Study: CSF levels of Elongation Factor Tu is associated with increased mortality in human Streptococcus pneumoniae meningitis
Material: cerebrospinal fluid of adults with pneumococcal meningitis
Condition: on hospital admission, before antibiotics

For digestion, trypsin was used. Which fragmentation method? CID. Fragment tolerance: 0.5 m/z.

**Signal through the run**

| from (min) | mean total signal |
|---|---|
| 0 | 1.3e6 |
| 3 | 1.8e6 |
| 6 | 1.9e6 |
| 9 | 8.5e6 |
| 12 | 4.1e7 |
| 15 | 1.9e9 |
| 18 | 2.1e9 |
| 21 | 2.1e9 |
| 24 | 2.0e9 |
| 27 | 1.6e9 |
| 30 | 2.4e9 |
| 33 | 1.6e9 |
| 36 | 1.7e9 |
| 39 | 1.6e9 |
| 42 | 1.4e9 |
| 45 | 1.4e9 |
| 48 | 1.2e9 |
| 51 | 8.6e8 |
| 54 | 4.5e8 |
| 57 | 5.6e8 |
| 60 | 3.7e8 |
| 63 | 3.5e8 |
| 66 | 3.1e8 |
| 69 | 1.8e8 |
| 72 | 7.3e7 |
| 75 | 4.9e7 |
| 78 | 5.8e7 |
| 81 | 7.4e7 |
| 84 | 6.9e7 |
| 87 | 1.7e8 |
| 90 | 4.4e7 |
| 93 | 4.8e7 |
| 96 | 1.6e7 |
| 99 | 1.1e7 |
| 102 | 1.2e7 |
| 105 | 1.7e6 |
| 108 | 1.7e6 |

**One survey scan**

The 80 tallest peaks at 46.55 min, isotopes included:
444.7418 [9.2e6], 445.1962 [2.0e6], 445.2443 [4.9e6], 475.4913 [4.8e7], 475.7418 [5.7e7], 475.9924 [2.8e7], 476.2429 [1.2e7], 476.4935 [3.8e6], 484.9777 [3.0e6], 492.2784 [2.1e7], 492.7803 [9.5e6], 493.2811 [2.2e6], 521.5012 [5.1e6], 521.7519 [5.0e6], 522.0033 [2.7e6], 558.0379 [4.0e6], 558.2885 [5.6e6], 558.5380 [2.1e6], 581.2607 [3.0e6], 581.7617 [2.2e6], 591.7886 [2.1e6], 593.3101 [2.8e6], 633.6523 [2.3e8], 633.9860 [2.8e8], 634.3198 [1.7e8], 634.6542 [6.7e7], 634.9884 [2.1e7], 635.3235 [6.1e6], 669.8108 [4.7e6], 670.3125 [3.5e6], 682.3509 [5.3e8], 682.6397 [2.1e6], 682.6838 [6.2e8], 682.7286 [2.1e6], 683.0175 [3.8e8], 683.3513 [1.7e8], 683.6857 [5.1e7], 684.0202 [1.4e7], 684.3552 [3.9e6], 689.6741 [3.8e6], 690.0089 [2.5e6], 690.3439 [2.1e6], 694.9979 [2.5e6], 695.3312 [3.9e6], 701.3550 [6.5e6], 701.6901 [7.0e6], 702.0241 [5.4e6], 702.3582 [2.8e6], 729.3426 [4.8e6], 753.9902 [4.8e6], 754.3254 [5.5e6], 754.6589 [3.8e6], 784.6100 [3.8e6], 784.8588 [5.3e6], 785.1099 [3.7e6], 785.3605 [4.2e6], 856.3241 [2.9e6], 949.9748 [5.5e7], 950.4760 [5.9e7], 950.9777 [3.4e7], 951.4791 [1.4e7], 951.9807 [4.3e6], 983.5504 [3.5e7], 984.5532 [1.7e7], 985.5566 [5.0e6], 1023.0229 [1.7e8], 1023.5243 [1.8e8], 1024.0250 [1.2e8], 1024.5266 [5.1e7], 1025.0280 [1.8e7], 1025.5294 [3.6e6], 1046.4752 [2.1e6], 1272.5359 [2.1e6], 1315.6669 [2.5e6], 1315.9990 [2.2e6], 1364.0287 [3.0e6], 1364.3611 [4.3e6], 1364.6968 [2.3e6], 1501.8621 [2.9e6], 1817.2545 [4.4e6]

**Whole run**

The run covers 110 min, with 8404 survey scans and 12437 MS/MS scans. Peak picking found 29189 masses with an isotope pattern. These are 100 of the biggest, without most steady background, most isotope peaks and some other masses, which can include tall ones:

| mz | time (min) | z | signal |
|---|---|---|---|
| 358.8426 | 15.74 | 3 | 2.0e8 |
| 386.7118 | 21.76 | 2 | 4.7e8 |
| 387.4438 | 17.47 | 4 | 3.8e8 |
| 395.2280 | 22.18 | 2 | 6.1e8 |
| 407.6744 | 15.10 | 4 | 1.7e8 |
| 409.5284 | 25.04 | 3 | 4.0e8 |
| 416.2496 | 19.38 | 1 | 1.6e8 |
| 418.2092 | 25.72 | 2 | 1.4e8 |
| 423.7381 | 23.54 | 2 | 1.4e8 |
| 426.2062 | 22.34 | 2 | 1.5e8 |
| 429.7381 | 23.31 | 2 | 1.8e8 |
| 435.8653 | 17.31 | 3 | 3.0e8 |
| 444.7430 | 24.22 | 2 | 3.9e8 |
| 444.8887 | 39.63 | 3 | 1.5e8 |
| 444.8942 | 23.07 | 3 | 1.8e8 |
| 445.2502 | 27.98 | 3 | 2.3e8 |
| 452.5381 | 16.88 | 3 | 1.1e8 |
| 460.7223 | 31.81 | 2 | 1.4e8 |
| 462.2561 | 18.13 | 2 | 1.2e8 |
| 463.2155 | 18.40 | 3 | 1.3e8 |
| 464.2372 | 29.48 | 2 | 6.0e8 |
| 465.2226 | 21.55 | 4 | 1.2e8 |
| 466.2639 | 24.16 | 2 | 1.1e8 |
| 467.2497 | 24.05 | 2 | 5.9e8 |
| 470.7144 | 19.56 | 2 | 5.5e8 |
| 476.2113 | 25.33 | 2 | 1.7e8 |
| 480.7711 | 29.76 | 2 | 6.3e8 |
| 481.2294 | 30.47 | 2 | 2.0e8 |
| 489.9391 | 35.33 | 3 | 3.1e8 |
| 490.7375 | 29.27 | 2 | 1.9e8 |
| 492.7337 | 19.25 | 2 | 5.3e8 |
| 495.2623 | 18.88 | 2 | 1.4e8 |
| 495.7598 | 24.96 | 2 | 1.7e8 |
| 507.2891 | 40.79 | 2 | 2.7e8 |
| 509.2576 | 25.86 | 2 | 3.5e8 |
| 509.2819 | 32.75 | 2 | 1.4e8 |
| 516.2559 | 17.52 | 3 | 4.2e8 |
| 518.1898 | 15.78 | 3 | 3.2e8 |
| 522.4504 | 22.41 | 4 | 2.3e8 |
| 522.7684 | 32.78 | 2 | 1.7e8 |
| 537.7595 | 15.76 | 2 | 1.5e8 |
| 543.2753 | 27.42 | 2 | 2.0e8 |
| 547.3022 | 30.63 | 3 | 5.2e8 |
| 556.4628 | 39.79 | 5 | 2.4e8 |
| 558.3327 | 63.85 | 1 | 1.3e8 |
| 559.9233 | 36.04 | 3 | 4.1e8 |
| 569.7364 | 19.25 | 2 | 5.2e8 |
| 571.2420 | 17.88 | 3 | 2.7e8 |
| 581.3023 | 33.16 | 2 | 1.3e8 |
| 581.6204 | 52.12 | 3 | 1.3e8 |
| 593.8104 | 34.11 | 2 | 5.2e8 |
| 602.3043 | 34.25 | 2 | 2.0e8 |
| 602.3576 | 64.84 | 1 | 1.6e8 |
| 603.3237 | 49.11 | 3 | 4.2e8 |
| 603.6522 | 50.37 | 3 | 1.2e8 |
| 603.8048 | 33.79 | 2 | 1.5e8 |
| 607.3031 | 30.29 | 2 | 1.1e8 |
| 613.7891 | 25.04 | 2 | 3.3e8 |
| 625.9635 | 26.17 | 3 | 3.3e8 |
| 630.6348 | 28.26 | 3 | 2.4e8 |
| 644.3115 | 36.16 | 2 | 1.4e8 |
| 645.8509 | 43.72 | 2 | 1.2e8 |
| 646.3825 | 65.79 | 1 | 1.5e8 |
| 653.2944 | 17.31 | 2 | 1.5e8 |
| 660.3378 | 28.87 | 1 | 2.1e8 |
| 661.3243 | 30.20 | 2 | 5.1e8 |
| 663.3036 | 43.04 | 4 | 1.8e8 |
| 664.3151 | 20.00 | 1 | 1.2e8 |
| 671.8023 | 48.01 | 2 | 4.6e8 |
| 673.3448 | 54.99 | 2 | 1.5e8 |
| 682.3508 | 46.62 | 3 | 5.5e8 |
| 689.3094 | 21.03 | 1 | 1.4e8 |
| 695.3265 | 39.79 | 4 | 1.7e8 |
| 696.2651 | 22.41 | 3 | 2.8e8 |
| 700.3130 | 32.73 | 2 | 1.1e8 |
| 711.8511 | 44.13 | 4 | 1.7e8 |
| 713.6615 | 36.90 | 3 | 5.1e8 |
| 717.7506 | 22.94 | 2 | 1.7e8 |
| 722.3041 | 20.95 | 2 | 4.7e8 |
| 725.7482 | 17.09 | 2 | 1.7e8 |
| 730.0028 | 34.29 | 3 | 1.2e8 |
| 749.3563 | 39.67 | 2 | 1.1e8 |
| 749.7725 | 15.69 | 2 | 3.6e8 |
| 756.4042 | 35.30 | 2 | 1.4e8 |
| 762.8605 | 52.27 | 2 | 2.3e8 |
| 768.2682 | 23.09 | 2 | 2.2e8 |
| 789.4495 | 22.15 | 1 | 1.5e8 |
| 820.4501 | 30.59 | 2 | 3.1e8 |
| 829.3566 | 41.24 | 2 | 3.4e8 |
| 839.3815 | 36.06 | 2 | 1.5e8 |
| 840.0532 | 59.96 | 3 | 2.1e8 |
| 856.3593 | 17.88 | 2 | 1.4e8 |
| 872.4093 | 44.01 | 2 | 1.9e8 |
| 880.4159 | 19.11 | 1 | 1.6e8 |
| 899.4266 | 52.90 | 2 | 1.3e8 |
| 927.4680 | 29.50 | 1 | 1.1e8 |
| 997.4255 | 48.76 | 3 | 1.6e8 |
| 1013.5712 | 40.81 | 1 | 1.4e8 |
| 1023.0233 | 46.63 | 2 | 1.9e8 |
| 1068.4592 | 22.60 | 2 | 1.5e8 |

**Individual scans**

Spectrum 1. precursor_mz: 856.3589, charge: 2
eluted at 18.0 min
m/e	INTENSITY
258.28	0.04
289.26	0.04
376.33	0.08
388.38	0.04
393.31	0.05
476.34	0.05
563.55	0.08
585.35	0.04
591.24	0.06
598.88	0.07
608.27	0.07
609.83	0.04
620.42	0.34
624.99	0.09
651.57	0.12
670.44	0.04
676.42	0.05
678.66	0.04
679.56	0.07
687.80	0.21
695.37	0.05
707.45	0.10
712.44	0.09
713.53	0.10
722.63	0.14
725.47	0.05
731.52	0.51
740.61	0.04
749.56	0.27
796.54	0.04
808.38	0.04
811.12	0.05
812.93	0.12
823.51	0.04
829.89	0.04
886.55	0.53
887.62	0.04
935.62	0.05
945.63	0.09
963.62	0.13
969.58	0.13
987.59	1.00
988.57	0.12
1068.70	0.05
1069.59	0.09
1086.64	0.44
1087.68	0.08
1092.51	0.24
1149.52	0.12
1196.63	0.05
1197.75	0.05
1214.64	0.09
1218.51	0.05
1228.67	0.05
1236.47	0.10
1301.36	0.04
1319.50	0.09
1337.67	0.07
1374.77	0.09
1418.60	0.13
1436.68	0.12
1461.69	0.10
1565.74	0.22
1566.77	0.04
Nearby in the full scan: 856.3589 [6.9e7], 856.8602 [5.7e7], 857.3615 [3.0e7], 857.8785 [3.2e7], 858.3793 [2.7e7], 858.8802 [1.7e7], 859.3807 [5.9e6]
Peak identities:
m/z 476.34: y4
m/z 563.55: y5 +S
m/z 620.42: y6 +G
m/z 749.56: y7 +E
m/z 886.55: y8 +H
m/z 987.59: y9 +T
m/z 1086.64: y10 +V
m/z 1214.64: y11 +Q
m/z 1374.77: y12 +C(cam)
m/z 687.80: y12²⁺
m/z 1461.69: y13 +S
m/z 731.52: y13²⁺
m/z 812.93: y14²⁺ +Y
m/z 725.47: b6
m/z 963.62: b8 +TH
m/z 1092.51: b9 +E
m/z 1149.52: b10 +G
m/z 1236.47: b11 +S
m/z 1337.67: b12 +T
m/z 1436.68: b13 +V
m/z 1565.74: b14 +E
m/z 258.28: y2-H2O
m/z 969.58: y9-H2O
m/z 1068.70: y10-H2O
m/z 1069.59: y10-NH3
m/z 1196.63: y11-H2O
m/z 1197.75: y11-NH3
m/z 598.88: y11-H2O²⁺
m/z 722.63: y13-H2O²⁺
m/z 608.27: b5-H2O
m/z 707.45: b6-H2O
m/z 808.38: b7-H2O
m/z 1218.51: b11-H2O
m/z 1418.60: b13-H2O
m/z 887.62: y8 M+1
m/z 988.57: y9 M+1
m/z 1087.68: y10 M+1
m/z 1566.77: b14 M+1
Candidates:
1. SYSC(cam)QVTHEGSTVEK (99%)

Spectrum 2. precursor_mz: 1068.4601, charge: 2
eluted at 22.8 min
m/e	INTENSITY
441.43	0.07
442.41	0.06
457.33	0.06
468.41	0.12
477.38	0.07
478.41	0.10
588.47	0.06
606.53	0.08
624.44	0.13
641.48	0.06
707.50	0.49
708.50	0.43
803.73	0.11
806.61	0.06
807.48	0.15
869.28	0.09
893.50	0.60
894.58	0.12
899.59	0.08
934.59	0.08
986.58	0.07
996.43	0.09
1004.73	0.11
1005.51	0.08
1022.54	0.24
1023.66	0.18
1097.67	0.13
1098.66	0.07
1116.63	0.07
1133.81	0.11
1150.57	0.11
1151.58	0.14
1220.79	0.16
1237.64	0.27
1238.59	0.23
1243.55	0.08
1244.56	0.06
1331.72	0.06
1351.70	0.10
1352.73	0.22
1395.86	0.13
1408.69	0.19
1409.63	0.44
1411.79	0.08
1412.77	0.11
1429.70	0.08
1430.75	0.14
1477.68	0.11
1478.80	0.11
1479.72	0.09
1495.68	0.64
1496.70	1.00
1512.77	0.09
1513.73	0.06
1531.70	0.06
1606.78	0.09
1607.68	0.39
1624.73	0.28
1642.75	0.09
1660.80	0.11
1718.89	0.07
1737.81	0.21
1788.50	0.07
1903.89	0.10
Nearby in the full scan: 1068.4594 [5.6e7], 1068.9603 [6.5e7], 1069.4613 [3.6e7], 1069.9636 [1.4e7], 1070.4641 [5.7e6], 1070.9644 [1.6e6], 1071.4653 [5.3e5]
Peak identities:
m/z 477.38: y4
m/z 606.53: y5 +E
m/z 707.50: y6 +T
m/z 806.61: y7 +V
m/z 893.50: y8 +S
m/z 1022.54: y9 +E
m/z 1150.57: y10 +Q
m/z 1237.64: y11 +S
m/z 1351.70: y12 +N
m/z 1408.69: y13 +G
m/z 1495.68: y14 +S
m/z 869.28: y16²⁺ +LQ
m/z 641.48: b6
m/z 899.59: b9 +SGN
m/z 986.58: b10 +S
m/z 1243.55: b12 +QE
m/z 1429.70: b14 +SV
m/z 588.47: y5-H2O
m/z 1477.68: y14-H2O
m/z 1606.78: y15-NH3
m/z 1718.89: y16-H2O
m/z 1903.89: y18-H2O
m/z 624.44: b6-NH3
m/z 1411.79: b14-H2O
m/z 1412.77: b14-NH3
m/z 1512.77: b15-H2O
m/z 1642.75: b16-NH3
m/z 894.58: y8 M+1
m/z 1023.66: y9 M+1
m/z 1238.59: y11 M+1
m/z 1244.56: b12 M+1
Candidates:
1. VDNALQSGNSQESVTEQDSK (99%)

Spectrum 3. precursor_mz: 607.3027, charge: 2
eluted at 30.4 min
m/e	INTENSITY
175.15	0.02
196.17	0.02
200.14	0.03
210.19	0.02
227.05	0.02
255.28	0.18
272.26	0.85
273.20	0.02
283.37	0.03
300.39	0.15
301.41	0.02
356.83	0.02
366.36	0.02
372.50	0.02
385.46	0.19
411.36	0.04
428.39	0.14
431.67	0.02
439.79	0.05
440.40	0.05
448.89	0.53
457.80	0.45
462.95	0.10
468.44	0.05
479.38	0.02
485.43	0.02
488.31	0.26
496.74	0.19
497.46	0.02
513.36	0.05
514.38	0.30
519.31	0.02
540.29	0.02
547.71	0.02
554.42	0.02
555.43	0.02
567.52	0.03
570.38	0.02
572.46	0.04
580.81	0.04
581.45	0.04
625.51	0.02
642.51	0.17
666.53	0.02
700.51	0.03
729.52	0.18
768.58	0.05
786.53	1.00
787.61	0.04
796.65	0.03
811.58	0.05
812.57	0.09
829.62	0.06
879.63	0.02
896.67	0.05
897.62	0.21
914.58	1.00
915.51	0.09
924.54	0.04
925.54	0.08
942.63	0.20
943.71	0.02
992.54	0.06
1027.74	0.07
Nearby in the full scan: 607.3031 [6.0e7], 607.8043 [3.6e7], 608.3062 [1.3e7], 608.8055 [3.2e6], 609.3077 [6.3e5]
Peak identities:
m/z 175.15: y1 +R
m/z 385.46: y3 +LP
m/z 514.38: y4 +E
m/z 642.51: y5 +Q
m/z 729.52: y6 +S
m/z 786.53: y7 +G
m/z 914.58: y8 +Q
m/z 457.80: y8²⁺
m/z 1027.74: y9 +L
m/z 300.39: b2 +WL
m/z 428.39: b3 +Q
m/z 485.43: b4 +G
m/z 572.46: b5 +S
m/z 700.51: b6 +Q
m/z 829.62: b7 +E
m/z 942.63: b8 +L
m/z 255.28: y2-NH3
m/z 497.46: y4-NH3
m/z 625.51: y5-NH3
m/z 768.58: y7-H2O
m/z 896.67: y8-H2O
m/z 897.62: y8-NH3
m/z 448.89: y8-H2O²⁺
m/z 411.36: b3-NH3
m/z 468.44: b4-NH3
m/z 554.42: b5-H2O
m/z 811.58: b7-H2O
m/z 812.57: b7-NH3
m/z 924.54: b8-H2O
m/z 925.54: b8-NH3
m/z 272.26: y2 or a2
m/z 787.61: y7 M+1
m/z 915.51: y8 M+1
m/z 943.71: b8 M+1
Candidates:
1. WLQGSQELPR (99%)

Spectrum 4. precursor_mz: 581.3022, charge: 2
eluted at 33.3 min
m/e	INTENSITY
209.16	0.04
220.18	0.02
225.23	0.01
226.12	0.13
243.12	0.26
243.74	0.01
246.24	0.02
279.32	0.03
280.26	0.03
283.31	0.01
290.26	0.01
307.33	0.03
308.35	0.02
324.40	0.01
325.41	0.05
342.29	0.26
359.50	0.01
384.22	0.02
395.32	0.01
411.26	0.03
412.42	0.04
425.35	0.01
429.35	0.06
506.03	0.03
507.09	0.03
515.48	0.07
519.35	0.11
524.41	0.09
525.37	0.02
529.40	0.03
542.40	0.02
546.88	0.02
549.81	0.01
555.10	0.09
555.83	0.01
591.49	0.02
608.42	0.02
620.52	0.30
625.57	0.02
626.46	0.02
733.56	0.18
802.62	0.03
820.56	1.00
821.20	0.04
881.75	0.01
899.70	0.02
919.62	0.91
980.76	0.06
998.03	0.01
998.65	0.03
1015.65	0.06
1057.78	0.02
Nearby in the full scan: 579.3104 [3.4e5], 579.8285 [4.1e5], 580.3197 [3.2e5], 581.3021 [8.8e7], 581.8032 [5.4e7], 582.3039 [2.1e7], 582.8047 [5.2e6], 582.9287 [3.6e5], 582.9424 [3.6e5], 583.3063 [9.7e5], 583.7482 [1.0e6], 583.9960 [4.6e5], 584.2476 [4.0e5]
Peak identities:
m/z 246.24: y2 +VK
m/z 519.35: y4 +C(cam)L
m/z 620.52: y5 +T
m/z 733.56: y6 +L
m/z 820.56: y7 +S
m/z 919.62: y8 +V
m/z 243.12: b2 +NQ
m/z 342.29: b3 +V
m/z 429.35: b4 +S
m/z 542.40: b5 +L
m/z 1015.65: b9
m/z 802.62: y7-H2O
m/z 515.48: y9-H2O²⁺
m/z 226.12: b2-NH3
m/z 411.26: b4-H2O
m/z 412.42: b4-NH3
m/z 625.57: b6-H2O
m/z 998.65: b9-NH3
m/z 524.41: b5-H2O or y9²⁺
Candidates:
1. NQVSLTC(cam)LVK (99%)

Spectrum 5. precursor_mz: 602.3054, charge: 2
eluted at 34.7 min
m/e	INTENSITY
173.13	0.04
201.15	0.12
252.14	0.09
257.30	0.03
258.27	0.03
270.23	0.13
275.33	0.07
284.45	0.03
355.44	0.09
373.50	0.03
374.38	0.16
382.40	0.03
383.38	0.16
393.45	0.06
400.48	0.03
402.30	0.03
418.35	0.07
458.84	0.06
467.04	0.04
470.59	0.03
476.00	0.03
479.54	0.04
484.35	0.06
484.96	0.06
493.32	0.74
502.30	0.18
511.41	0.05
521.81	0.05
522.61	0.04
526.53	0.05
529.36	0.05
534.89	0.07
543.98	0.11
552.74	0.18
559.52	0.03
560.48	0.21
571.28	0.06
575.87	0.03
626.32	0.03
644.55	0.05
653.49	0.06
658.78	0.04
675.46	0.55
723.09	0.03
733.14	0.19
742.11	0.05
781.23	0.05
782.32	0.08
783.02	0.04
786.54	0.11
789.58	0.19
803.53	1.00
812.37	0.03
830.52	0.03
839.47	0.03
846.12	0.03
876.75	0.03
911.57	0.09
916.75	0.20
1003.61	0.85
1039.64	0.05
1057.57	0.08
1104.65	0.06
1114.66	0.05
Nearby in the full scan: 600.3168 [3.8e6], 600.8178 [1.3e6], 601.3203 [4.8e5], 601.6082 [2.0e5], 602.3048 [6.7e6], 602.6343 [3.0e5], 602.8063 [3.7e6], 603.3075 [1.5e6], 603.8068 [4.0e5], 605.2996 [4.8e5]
Peak identities:
m/z 275.33: y2 +QK
m/z 374.38: y3 +V
m/z 560.48: y4 +W
m/z 675.46: y5 +D
m/z 803.53: y6 +Q
m/z 402.30: y6²⁺
m/z 916.75: y7 +I
m/z 458.84: y7²⁺
m/z 1003.61: y8 +S
m/z 502.30: y8²⁺
m/z 1104.65: y9 +T
m/z 201.15: b2 +VT
m/z 529.36: b5 +SIQ
m/z 644.55: b6 +D
m/z 830.52: b7 +W
m/z 1057.57: b9 +VQ
m/z 257.30: y2-H2O
m/z 258.27: y2-NH3
m/z 786.54: y6-NH3
m/z 493.32: y8-H2O²⁺
m/z 543.98: y9-H2O²⁺
m/z 270.23: b3-H2O
m/z 383.38: b4-H2O
m/z 511.41: b5-H2O
m/z 911.57: b8-H2O
m/z 1039.64: b9-H2O
Candidates:
1. VTSIQDWVQK (99%)

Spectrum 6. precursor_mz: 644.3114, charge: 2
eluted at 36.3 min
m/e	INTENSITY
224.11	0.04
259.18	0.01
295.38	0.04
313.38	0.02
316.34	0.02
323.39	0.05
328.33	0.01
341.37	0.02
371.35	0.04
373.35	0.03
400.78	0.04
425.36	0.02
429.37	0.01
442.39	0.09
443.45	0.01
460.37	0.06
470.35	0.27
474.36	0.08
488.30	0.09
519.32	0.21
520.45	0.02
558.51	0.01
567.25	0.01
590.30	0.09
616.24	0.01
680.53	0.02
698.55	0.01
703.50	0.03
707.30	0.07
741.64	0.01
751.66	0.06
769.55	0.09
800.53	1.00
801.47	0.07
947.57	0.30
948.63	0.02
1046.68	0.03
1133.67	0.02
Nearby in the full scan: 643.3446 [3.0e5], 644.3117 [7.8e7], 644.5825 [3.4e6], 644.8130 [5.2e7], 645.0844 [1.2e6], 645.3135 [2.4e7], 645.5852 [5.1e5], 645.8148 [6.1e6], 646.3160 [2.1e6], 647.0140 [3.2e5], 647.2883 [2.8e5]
Peak identities:
m/z 519.32: y4
m/z 590.30: y5 +A
m/z 703.50: y6 +L
m/z 800.53: y7 +P
m/z 400.78: y7²⁺
m/z 947.57: y8 +F
m/z 474.36: y8²⁺
m/z 1046.68: y9 +V
m/z 341.37: b4
m/z 488.30: b5 +F
m/z 698.55: b7 +PL
m/z 769.55: b8 +A
m/z 224.11: b3-H2O
m/z 323.39: b4-H2O
m/z 470.35: b5-H2O
m/z 680.53: b7-H2O
m/z 751.66: b8-H2O
m/z 460.37: a5
m/z 520.45: y4 M+1
m/z 801.47: y7 M+1
m/z 948.63: y8 M+1
Candidates:
1. GPSVFPLAPC(cam)SR (99%)

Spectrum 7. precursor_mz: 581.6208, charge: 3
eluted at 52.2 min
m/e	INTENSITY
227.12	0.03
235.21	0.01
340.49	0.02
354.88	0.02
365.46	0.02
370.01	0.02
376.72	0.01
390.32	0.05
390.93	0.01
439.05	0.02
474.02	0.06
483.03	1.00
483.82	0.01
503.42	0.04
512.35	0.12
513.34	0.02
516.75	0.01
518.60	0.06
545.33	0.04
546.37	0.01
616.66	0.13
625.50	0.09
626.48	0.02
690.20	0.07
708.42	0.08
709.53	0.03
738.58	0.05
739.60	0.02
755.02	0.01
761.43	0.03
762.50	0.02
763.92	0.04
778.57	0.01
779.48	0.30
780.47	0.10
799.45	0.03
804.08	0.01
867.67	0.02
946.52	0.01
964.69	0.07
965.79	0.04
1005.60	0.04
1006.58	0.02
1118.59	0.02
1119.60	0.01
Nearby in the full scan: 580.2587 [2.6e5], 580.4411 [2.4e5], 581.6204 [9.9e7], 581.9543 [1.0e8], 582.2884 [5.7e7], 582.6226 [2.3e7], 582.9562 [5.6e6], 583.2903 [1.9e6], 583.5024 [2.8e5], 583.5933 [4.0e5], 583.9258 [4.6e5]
Peak identities:
m/z 365.46: y3 +FAK
m/z 512.35: y4 +F
m/z 625.50: y5 +L
m/z 738.58: y6 +L
m/z 370.01: y6²⁺
m/z 867.67: y7 +E
m/z 964.69: y8 +P
m/z 483.03: y8²⁺
m/z 518.60: y9²⁺ +A
m/z 235.21: b2 +HP
m/z 545.33: b4 +YF
m/z 708.42: b5 +Y
m/z 779.48: b6 +A
m/z 390.32: b6²⁺
m/z 1005.60: b8 +PE
m/z 503.42: b8²⁺
m/z 1118.59: b9 +L
m/z 616.66: b10²⁺ +L
m/z 690.20: b11²⁺ +F
m/z 474.02: y8-H2O²⁺
m/z 761.43: b6-H2O
m/z 513.34: y4 M+1
m/z 546.37: b4 M+1
m/z 626.48: y5 M+1
m/z 709.53: b5 M+1
m/z 739.60: y6 M+1
m/z 780.47: b6 M+1
m/z 965.79: y8 M+1
m/z 1006.58: b8 M+1
m/z 1119.60: b9 M+1
Candidates:
1. HPYFYAPELLFFAK (99%)

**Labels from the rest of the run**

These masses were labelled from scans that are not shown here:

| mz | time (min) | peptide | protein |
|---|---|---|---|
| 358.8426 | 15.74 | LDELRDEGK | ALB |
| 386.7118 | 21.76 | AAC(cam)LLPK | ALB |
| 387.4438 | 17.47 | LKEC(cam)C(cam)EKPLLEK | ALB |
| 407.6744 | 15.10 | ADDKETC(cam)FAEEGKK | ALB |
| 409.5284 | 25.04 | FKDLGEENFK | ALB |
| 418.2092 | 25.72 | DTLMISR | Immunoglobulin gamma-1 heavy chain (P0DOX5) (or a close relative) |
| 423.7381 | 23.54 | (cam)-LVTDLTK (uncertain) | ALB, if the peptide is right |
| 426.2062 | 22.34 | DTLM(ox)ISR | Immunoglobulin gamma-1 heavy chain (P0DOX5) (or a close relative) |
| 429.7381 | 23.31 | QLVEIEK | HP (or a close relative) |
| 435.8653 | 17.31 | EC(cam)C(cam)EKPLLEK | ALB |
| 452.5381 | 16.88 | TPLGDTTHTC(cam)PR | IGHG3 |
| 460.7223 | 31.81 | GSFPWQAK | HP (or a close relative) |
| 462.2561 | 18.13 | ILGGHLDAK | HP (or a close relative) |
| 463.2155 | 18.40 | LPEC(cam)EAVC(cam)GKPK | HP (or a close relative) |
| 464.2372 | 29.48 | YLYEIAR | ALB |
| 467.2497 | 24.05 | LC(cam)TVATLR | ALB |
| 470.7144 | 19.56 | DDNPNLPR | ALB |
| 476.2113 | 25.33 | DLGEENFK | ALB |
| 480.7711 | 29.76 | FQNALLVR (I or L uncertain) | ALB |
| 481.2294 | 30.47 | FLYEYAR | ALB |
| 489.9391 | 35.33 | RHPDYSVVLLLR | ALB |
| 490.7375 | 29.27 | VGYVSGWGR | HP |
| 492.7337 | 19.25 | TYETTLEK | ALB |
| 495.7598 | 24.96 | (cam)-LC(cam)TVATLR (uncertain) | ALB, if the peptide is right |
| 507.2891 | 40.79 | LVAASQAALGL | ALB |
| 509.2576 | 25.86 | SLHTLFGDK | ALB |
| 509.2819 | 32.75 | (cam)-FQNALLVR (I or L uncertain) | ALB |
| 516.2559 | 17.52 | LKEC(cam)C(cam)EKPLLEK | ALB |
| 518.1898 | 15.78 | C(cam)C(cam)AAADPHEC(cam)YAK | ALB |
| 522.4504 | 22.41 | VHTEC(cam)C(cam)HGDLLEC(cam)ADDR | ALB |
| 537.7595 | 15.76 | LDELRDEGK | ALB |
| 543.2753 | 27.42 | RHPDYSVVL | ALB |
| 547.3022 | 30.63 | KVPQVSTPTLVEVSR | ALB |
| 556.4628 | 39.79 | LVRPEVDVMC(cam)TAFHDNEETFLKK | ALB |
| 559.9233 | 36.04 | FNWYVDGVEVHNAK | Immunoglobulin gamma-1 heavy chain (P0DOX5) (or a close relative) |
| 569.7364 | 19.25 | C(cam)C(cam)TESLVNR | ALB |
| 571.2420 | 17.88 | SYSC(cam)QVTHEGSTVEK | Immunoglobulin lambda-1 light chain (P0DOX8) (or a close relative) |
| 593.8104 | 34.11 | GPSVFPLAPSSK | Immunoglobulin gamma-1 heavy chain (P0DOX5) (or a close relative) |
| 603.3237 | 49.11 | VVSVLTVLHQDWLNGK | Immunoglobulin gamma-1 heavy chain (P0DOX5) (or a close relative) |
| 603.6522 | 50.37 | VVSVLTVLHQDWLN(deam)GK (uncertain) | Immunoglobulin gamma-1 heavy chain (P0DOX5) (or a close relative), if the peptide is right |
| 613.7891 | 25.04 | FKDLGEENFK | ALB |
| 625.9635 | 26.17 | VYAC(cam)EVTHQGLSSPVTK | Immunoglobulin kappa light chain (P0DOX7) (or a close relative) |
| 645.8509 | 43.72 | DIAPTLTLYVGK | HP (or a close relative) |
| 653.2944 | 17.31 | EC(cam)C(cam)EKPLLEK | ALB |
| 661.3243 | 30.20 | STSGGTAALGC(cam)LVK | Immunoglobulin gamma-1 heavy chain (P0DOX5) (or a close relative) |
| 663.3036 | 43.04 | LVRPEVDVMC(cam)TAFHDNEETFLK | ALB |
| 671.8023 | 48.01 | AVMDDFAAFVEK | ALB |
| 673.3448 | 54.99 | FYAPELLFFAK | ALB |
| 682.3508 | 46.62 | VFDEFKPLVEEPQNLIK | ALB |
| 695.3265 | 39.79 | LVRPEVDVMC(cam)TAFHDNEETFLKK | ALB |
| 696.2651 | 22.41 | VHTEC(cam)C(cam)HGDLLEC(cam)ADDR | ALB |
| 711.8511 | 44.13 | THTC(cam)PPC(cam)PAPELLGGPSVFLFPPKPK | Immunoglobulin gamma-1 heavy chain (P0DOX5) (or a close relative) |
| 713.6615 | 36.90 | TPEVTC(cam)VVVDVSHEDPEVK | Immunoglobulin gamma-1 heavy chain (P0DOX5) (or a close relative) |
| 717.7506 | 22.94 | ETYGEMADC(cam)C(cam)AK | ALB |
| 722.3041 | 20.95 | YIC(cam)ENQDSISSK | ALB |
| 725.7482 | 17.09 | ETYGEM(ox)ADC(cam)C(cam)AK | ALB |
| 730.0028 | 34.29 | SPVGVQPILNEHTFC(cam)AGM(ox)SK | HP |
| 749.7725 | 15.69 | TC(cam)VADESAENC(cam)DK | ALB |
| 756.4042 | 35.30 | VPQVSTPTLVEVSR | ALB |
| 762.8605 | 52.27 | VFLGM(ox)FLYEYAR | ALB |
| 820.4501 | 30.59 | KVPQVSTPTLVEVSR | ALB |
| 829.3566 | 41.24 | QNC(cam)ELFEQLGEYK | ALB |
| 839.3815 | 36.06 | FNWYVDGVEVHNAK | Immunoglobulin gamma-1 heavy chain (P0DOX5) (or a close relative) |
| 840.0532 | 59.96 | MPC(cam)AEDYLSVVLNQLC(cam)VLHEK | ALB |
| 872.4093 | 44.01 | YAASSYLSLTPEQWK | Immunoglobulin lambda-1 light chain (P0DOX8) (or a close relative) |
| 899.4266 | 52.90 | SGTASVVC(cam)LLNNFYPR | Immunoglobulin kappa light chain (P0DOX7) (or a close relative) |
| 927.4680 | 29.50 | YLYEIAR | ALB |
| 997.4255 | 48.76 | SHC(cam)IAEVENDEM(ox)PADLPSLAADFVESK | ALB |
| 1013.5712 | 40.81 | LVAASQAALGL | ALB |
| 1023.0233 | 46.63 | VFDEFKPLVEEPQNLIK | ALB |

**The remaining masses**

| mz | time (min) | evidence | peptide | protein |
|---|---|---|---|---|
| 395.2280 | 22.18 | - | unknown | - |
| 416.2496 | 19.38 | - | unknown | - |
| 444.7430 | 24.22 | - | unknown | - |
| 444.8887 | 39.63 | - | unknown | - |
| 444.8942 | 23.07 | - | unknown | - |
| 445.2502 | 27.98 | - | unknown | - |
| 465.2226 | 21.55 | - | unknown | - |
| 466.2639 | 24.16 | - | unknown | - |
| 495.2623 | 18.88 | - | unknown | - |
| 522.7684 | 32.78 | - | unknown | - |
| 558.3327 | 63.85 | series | probably an ethoxylated polymer, one of a series with steps of C2H4O | - |
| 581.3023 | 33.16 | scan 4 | NQVSLTC(cam)LVK | Immunoglobulin gamma-1 heavy chain (P0DOX5) (or a close relative) |
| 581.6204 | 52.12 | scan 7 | HPYFYAPELLFFAK | ALB |
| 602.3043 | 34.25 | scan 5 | VTSIQDWVQK | HP |
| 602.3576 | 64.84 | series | probably an ethoxylated polymer, one of a series with steps of C2H4O | - |
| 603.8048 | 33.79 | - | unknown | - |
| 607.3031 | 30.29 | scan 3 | WLQGSQELPR | IGHA1 (or a close relative) |
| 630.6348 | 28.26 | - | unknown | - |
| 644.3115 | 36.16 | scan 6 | GPSVFPLAPC(cam)SR | IGHG3 (or a close relative) |
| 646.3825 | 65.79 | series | probably an ethoxylated polymer, one of a series with steps of C2H4O | - |
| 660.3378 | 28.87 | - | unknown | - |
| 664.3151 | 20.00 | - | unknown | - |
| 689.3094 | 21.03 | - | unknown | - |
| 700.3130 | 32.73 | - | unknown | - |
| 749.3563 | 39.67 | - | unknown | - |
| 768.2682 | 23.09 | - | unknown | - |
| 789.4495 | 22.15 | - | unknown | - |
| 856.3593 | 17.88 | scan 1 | SYSC(cam)QVTHEGSTVEK | Immunoglobulin lambda-1 light chain (P0DOX8) (or a close relative) |
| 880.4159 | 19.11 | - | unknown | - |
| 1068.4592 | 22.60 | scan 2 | VDNALQSGNSQESVTEQDSK | Immunoglobulin kappa light chain (P0DOX7) (or a close relative) |

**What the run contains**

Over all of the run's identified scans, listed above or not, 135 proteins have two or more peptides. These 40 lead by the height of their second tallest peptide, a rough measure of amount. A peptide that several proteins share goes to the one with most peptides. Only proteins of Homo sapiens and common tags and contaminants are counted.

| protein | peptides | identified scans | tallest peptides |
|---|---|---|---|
| Albumin (ALB, P02768) | 144 | 1382 | 7.7e8 7.0e8 6.3e8 |
| Immunoglobulin gamma-1 heavy chain (P0DOX5) | 52 | 394 | 5.2e8 5.1e8 5.1e8 |
| Haptoglobin (HP, P00738) | 45 | 182 | 2.0e8 1.9e8 1.8e8 |
| Immunoglobulin lambda-1 light chain (P0DOX8) (or a close relative) | 21 | 83 | 2.7e8 1.9e8 5.9e7 |
| Immunoglobulin kappa light chain (P0DOX7) | 23 | 113 | 3.3e8 1.5e8 1.3e8 |
| Immunoglobulin heavy constant gamma 3 (IGHG3, P01860) | 8 | 40 | 1.4e8 1.1e8 7.4e7 |
| Alpha-1-acid glycoprotein 1 (ORM1, P02763) | 20 | 53 | 9.1e7 9.0e7 7.6e7 |
| Serotransferrin (TF, P02787) | 62 | 175 | 8.9e7 8.7e7 7.1e7 |
| Alpha-1-antitrypsin (SERPINA1, P01009) | 48 | 137 | 8.8e7 8.6e7 7.1e7 |
| Immunoglobulin heavy constant gamma 2 (IGHG2, P01859) | 11 | 49 | 8.4e7 7.2e7 1.3e7 |
| Immunoglobulin heavy constant alpha 1 (IGHA1, P01876) | 20 | 57 | 1.1e8 7.1e7 5.4e7 |
| Immunoglobulin heavy constant mu (IGHM, P01871) | 25 | 80 | 6.6e7 5.8e7 5.4e7 |
| Serum amyloid A-1 protein (SAA1, P0DJI8) | 15 | 33 | 6.4e7 4.9e7 2.4e7 |
| Apolipoprotein A-I (APOA1, P02647) | 28 | 58 | 5.0e7 4.7e7 4.6e7 |
| Fibrinogen alpha chain (FGA, P02671) | 29 | 63 | 4.7e7 3.4e7 3.0e7 |
| Alpha-1-antichymotrypsin (SERPINA3, P01011) | 23 | 49 | 6.0e7 3.2e7 3.1e7 |
| Neutrophil defensin 3 (DEFA3, P59666) (or a close relative) | 4 | 6 | 7.8e7 3.2e7 1.9e6 |
| Fibrinogen beta chain (FGB, P02675) | 33 | 55 | 3.6e7 3.1e7 2.6e7 |
| Complement C3 (C3, P01024) | 103 | 178 | 3.9e7 3.0e7 2.8e7 |
| Fibrinogen gamma chain (FGG, P02679) | 26 | 52 | 3.8e7 2.9e7 2.8e7 |
| Hemopexin (HPX, P02790) | 23 | 50 | 3.4e7 2.7e7 2.6e7 |
| Lactotransferrin (LTF, P02788) | 42 | 76 | 2.5e7 2.4e7 2.3e7 |
| Immunoglobulin kappa variable 3-20 (IGKV3-20, P01619) | 6 | 12 | 2.9e7 2.3e7 1.6e7 |
| Apolipoprotein D (APOD, P05090) | 7 | 10 | 2.2e7 2.1e7 1.9e7 |
| Alpha-2-macroglobulin (A2M, P01023) | 66 | 128 | 2.2e7 2.0e7 2.0e7 |
| Immunoglobulin lambda constant 2 (IGLC2, P0DOY2) (or a close relative) | 2 | 18 | 4.9e7 2.0e7 |
| Vitamin D-binding protein (GC, P02774) | 19 | 37 | 2.4e7 1.8e7 1.8e7 |
| Alpha-2-HS-glycoprotein (AHSG, P02765) | 10 | 18 | 1.5e7 1.4e7 1.2e7 |
| Alpha-1-acid glycoprotein 2 (ORM2, P19652) | 7 | 17 | 1.5e7 1.4e7 1.0e7 |
| Lysozyme C (LYZ, P61626) | 8 | 15 | 1.8e7 1.4e7 1.4e7 |
| Alpha-1B-glycoprotein (A1BG, P04217) | 15 | 24 | 1.6e7 1.3e7 1.2e7 |
| Apolipoprotein A-II (APOA2, P02652) | 7 | 17 | 1.5e7 1.3e7 4.1e6 |
| Immunoglobulin kappa variable 3D-11 (IGKV3D-11, A0A0A0MRZ8) (or a close relative) | 3 | 4 | 1.4e7 1.3e7 1.3e6 |
| Neutrophil gelatinase-associated lipocalin (LCN2, P80188) | 8 | 12 | 1.5e7 1.2e7 7.9e6 |
| Ceruloplasmin (CP, P00450) | 32 | 45 | 1.4e7 1.1e7 8.2e6 |
| Leucine-rich alpha-2-glycoprotein (LRG1, P02750) | 12 | 22 | 1.2e7 1.1e7 7.9e6 |
| Histone H2A type 1-A (H2AC1, Q96QV6) (or a close relative) | 2 | 3 | 9.9e6 9.7e6 |
| Neutrophil elastase (ELANE, P08246) | 5 | 9 | 1.7e7 9.6e6 4.6e6 |
| Actin, cytoplasmic 2 (ACTG1, P63261) (or a close relative) | 14 | 20 | 1.6e7 9.0e6 8.1e6 |
| Transthyretin (TTR, P02766) | 8 | 13 | 1.0e7 9.0e6 8.4e6 |